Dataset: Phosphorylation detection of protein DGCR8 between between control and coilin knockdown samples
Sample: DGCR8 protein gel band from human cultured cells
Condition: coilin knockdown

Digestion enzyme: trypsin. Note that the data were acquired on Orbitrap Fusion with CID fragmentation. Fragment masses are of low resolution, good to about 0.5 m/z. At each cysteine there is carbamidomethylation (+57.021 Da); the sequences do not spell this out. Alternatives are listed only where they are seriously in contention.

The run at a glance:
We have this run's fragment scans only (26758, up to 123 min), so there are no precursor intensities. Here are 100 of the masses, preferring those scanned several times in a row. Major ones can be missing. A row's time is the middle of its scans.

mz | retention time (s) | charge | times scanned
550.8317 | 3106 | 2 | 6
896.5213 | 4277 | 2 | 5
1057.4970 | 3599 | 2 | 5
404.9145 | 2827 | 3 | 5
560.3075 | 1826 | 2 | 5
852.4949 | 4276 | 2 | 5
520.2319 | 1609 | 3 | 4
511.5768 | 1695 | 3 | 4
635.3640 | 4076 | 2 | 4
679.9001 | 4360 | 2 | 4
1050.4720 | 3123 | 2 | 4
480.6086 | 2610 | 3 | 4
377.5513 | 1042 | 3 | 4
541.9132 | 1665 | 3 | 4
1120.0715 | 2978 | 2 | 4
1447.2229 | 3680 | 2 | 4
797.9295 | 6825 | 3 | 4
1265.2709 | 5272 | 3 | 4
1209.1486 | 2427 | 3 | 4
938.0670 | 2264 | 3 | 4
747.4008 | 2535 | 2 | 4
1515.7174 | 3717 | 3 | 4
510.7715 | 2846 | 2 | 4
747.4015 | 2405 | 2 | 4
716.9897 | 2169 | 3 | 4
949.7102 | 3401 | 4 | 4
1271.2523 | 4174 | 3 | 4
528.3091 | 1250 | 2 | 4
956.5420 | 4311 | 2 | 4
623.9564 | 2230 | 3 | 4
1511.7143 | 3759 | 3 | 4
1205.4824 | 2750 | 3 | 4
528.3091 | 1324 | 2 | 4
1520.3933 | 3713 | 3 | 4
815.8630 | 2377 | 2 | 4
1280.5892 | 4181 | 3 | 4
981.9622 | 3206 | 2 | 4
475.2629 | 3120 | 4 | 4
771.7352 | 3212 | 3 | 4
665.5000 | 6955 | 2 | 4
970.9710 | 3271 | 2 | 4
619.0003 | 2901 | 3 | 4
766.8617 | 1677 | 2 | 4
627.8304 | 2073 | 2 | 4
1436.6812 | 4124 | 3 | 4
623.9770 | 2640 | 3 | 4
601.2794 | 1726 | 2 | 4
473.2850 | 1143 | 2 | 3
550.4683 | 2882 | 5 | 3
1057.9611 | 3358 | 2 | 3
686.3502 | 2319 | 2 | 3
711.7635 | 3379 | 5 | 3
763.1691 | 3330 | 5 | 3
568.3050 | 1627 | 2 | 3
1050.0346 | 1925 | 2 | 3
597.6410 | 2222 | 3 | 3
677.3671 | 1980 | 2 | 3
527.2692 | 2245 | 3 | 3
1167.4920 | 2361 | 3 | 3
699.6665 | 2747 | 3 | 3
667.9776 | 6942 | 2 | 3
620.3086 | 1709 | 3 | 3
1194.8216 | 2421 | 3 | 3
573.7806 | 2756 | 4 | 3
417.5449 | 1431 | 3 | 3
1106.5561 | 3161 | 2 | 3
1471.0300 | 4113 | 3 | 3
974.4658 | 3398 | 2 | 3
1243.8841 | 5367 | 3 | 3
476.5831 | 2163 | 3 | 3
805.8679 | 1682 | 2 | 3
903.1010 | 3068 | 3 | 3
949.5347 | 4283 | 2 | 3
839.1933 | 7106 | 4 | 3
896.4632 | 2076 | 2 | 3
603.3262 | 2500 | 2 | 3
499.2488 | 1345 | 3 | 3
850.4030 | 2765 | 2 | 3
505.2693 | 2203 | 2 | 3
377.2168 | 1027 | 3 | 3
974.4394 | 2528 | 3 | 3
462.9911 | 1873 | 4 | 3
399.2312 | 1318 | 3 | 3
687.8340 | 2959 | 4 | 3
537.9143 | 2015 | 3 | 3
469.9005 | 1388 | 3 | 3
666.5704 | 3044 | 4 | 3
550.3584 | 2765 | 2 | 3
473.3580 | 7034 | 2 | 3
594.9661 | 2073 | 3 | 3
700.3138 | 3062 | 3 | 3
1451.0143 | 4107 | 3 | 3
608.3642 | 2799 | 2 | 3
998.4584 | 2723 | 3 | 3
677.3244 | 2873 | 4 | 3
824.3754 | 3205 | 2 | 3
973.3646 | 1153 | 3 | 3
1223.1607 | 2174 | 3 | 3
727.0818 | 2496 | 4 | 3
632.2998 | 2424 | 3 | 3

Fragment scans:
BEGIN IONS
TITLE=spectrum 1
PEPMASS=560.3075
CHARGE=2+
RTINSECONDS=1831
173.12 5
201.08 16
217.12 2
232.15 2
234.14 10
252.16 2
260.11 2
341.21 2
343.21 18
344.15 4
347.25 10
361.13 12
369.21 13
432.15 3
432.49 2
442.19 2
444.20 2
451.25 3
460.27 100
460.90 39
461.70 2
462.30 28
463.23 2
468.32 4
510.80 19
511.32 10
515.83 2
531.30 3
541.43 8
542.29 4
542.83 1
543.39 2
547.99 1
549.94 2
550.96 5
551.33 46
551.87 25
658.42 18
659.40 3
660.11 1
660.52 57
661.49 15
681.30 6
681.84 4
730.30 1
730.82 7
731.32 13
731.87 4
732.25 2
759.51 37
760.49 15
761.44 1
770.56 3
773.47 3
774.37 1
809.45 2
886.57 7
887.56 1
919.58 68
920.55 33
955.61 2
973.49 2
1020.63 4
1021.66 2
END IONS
Peaks accounted for:
173.12  a2
201.08  b2
234.14  y2
343.21  b3-18
347.25  y3
361.13  b3
442.19  b4-18
451.25  y8-18^2
460.27  b4
462.30  y4
463.23  y4 isotope
510.80  y9^2
531.30  a5
541.43  b5-18
542.29  b5-18 isotope
551.33  prec-18^2
658.42  b6
659.40  b6 isotope
660.52  y6
661.49  y6 isotope
759.51  y7
760.49  y7 isotope
773.47  b7
774.37  b7 isotope
886.57  b8
887.56  b8 isotope
919.58  y8
920.55  y8 isotope
973.49  b9
1020.63  y9
1021.66  y9 isotope
Possible peptides: {"VTCVVVDISK": 0.99}

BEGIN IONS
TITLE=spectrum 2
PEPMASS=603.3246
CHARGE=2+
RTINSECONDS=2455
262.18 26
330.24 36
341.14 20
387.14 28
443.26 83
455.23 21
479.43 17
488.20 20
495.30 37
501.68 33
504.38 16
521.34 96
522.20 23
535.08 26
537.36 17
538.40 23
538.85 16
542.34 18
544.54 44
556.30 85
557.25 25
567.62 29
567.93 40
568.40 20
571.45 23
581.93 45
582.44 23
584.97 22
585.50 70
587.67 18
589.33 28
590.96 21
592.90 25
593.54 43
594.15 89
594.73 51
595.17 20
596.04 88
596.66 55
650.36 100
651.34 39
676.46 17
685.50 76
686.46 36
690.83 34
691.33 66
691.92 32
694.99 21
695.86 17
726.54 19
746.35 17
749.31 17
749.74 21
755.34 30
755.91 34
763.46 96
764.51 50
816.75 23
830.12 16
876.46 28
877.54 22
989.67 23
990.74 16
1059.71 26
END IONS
Peaks accounted for:
330.24  b3
443.26  b4
495.30  y8^2
521.34  y4
522.20  y4 isotope
538.40  b5-18
556.30  b5
557.25  b5 isotope
594.15  prec-18^2
650.36  y5
651.34  y5 isotope
685.50  b6
686.46  b6 isotope
763.46  y6
764.51  y6 isotope
876.46  y7
989.67  y8
990.74  y8 isotope
1059.71  b9
Possible peptides: {"TDLLLEPYNK": 0.99}
Protein: Myosin-9 (MYH9, P35579)

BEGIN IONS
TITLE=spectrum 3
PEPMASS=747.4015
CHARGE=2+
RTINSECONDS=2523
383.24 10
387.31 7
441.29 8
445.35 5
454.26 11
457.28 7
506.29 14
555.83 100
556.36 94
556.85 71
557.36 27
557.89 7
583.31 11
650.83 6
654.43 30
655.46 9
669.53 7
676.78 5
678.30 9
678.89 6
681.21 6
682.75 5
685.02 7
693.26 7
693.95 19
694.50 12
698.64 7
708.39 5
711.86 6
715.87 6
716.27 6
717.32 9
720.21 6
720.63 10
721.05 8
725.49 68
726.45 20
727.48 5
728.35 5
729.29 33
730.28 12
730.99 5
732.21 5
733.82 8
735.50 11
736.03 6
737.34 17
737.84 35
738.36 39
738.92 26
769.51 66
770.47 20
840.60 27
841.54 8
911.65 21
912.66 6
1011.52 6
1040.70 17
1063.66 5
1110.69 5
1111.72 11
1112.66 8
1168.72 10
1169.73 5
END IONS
Peaks accounted for:
383.24  b4
454.26  b5
556.36  y12^2
583.31  b6
654.43  b7
725.49  b8
726.45  b8 isotope
738.36  prec-18^2
769.51  y8
770.47  y8 isotope
840.60  y9
841.54  y9 isotope
911.65  y10
912.66  y10 isotope
1040.70  y11
1063.66  b12
1111.72  y12
1112.66  y12 isotope
1168.72  y13
1169.73  y13 isotope
Possible peptides: {"DPLGAEAAPGALGQVK": 0.90}
Protein: Microprocessor complex subunit DGCR8 (DGCR8, Q8WYQ5)

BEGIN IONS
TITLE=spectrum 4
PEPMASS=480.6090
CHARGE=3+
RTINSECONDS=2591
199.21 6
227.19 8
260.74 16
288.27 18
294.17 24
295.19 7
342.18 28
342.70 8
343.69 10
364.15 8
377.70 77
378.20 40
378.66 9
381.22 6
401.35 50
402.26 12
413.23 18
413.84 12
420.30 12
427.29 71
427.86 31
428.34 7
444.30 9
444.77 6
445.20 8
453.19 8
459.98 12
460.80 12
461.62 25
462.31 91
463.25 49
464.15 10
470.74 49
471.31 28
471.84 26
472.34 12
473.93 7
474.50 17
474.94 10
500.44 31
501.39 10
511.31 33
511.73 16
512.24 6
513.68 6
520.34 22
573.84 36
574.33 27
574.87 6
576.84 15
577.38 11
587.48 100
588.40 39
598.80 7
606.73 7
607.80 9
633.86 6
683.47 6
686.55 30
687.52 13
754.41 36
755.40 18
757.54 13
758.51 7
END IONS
Peaks accounted for:
260.74  b4^2
288.27  y2
377.70  b6^2
401.35  y3
402.26  y3 isotope
427.29  b7^2
460.80  y8^2
470.74  b8^2
474.94  prec-18^3
500.44  y4
501.39  y4 isotope
520.34  b4 or b9^2
573.84  y10^2
576.84  b10^2
587.48  y5
588.40  y5 isotope
683.47  b5
686.55  y6
687.52  y6 isotope
754.41  b6
755.40  b6 isotope
757.54  y7
758.51  y7 isotope
Possible peptides: {"RHPEYAVSVLLR": 0.99}
Protein: Albumin (ALB, P02769, Bos taurus), a common contaminant

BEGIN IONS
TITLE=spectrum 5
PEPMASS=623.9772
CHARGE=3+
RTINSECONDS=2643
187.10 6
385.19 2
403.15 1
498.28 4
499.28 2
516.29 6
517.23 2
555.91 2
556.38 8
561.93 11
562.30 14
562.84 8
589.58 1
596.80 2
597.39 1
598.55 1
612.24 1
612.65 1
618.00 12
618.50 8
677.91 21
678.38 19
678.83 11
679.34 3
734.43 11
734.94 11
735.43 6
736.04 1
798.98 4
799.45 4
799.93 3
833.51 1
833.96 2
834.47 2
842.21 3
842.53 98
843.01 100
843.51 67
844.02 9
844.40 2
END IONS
Peaks accounted for:
498.28  b5-18
516.29  b5
517.23  b5 isotope
562.30  y14^3
618.00  prec-18^3
677.91  y11^2
734.43  y12^2
798.98  y13^2
842.53  y14^2
Possible peptides: {"SVSELPIM[Oxidation]HQDWLNGK": 0.90}

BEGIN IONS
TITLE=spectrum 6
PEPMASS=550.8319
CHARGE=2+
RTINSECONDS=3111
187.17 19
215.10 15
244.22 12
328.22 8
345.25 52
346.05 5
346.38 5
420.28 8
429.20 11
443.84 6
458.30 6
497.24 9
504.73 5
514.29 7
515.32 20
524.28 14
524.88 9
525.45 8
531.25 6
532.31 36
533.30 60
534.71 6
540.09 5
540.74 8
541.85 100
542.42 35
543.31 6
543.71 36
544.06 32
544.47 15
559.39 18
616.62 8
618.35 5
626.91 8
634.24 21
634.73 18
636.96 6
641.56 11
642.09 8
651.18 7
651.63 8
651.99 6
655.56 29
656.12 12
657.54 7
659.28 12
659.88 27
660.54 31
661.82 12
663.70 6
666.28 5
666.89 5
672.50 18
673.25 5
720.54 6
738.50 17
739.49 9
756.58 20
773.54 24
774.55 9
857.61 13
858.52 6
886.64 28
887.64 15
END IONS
Peaks accounted for:
187.17  a2
215.10  b2
244.22  y2
328.22  b3
345.25  y3
429.20  b4
443.84  y8^2
458.30  y4
524.28  b5-18
541.85  prec-18^2
559.39  y5
672.50  y6
738.50  b7-18
739.49  b7-18 isotope
756.58  b7
773.54  y7
774.55  y7 isotope
857.61  b8
858.52  b8 isotope
886.64  y8
887.64  y8 isotope
Possible peptides: {"DVLTITLTPK": 0.99}

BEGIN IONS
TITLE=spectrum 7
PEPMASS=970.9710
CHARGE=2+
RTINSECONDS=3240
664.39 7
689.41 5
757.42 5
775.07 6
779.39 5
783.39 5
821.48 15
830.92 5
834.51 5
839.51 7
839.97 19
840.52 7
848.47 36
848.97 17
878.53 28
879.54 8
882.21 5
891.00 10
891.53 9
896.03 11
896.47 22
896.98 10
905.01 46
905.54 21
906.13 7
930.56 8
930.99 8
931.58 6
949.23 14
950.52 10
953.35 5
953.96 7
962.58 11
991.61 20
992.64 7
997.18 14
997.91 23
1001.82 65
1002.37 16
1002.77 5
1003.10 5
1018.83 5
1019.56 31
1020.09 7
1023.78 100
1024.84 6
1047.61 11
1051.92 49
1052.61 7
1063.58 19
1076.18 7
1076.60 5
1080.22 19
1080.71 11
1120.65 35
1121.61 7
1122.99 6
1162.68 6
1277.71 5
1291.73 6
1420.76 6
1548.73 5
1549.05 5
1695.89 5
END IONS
Peaks accounted for:
664.39  b6
779.39  b7
821.48  y7
848.47  b15^2
878.53  b8
879.54  b8 isotope
905.01  b16^2
950.52  y8
991.61  b9
992.64  b9 isotope
1063.58  y9
1120.65  b10
1121.61  b10 isotope
1162.68  y10
1277.71  y11
1291.73  b12
1420.76  b13
1548.73  b14
1695.89  b15
Possible peptides: {"LGEHNIDVLEGNEQFIN": 0.99}
Protein: Trypsin (P00761, Sus scrofa), a common contaminant

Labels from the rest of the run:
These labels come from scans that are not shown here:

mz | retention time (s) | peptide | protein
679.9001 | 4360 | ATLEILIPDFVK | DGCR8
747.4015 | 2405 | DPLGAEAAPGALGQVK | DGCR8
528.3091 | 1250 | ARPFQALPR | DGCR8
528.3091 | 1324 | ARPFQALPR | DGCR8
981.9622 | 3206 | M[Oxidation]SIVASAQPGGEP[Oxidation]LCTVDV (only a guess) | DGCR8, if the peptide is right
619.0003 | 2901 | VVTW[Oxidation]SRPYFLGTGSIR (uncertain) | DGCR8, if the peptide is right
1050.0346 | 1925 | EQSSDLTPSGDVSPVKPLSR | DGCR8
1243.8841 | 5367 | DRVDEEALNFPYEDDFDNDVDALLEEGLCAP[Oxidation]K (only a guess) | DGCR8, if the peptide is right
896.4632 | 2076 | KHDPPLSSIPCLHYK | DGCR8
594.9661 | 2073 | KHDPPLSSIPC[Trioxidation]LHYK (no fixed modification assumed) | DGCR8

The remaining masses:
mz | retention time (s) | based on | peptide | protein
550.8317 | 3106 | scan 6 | DVLTITLTPK | -
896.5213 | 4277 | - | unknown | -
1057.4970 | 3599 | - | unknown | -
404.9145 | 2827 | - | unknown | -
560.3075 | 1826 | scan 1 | VTCVVVDISK | -
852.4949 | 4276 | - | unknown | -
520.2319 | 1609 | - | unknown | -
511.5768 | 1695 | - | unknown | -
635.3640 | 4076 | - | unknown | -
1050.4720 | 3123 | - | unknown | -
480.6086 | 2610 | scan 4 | RHPEYAVSVLLR | ALB of Bos taurus, a contaminant
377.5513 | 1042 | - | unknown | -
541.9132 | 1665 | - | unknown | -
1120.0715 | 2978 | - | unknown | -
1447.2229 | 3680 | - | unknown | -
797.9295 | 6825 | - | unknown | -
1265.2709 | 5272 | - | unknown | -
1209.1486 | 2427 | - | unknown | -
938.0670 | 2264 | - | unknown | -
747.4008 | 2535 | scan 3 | DPLGAEAAPGALGQVK | DGCR8
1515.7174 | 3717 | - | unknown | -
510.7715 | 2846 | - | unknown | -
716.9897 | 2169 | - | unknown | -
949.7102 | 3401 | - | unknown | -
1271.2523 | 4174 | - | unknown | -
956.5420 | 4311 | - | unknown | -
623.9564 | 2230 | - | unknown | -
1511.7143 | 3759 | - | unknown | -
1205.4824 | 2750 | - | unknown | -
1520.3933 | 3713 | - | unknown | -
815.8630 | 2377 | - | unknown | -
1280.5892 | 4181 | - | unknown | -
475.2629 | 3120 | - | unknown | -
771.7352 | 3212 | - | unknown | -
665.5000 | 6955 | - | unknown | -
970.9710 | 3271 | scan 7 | LGEHNIDVLEGNEQFIN | Trypsin (P00761) of Sus scrofa, a contaminant
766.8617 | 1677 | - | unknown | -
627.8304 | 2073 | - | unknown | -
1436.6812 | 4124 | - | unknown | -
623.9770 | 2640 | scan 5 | SVSELPIM[Oxidation]HQDWLNGK | -
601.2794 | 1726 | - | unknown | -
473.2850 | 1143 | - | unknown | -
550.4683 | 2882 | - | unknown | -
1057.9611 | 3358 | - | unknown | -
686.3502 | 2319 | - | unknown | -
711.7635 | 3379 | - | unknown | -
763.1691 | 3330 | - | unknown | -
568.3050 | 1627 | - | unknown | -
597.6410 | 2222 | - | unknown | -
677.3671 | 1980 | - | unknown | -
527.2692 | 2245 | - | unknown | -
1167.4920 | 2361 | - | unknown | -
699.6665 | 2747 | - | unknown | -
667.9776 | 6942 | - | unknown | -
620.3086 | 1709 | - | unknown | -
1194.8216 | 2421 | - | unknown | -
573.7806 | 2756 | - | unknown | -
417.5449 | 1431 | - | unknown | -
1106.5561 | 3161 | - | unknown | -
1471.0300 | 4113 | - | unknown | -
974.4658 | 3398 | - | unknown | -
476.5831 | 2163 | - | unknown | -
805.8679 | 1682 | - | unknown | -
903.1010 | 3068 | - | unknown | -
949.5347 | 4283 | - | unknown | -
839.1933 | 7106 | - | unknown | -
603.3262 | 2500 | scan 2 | TDLLLEPYNK | MYH9
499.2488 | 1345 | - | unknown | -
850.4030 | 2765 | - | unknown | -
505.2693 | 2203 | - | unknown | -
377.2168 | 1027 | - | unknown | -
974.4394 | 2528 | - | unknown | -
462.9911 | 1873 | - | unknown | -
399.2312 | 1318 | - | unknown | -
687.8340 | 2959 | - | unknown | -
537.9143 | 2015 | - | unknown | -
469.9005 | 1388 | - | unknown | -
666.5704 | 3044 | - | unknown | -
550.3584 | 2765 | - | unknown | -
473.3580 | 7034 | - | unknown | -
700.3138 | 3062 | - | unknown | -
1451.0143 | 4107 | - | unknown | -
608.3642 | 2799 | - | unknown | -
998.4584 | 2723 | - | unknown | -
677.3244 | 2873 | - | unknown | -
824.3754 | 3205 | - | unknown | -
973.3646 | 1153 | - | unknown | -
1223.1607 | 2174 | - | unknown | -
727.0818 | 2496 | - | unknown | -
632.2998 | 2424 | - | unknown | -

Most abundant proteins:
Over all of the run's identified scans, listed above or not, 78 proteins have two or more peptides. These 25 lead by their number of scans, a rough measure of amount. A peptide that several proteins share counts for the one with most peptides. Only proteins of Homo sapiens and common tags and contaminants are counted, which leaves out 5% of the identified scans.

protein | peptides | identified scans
Microprocessor complex subunit DGCR8 (DGCR8, Q8WYQ5) | 102 | 1066
Trypsin (P00761, Sus scrofa), a common contaminant | 11 | 82
SCY1-like protein 2 (SCYL2, Q6P3W7) | 26 | 61
Keratin, type II cytoskeletal 1 (KRT1, P04264), a common contaminant | 23 | 57
Keratin, type I cytoskeletal 10 (KRT10, P13645), a common contaminant | 19 | 37
Keratin, type I cytoskeletal 9 (KRT9, P35527), a common contaminant | 15 | 28
Keratin, type II cytoskeletal 2 epidermal (KRT2, P35908), a common contaminant | 20 | 27
Myosin-9 (MYH9, P35579) | 23 | 26
Kinesin-like protein KIF11 (KIF11, P52732) | 16 | 22
Albumin (ALB, P02769, Bos taurus), a common contaminant | 12 | 18
Importin-8 (IPO8, O15397) | 11 | 15
Exportin-1 (XPO1, O14980) | 10 | 13
Kinesin-1 heavy chain (KIF5B, P33176) | 12 | 12
Eukaryotic translation initiation factor 3 subunit C (EIF3C, Q99613) | 8 | 11
Sarcoplasmic/endoplasmic reticulum calcium ATPase 2 (ATP2A2, P16615) | 10 | 10
Isoleucine--tRNA ligase, cytoplasmic (IARS1, P41252) | 9 | 10
Heterogeneous nuclear ribonucleoprotein U (HNRNPU, Q00839) | 6 | 10
Drebrin (DBN1, Q16643) | 6 | 10
Unconventional myosin-Ic (MYO1C, O00159) | 7 | 9
Integrator complex subunit 4 (INTS4, Q96HW7) | 7 | 8
Heat shock protein 105 kDa (HSPH1, Q92598) | 7 | 8
C-1-tetrahydrofolate synthase, cytoplasmic (MTHFD1, P11586) | 7 | 8
Heat shock 70 kDa protein 4 (HSPA4, P34932) | 7 | 8
Importin-5 (IPO5, O00410) | 7 | 7
Nuclear pore complex protein Nup107 (NUP107, P57740) | 7 | 7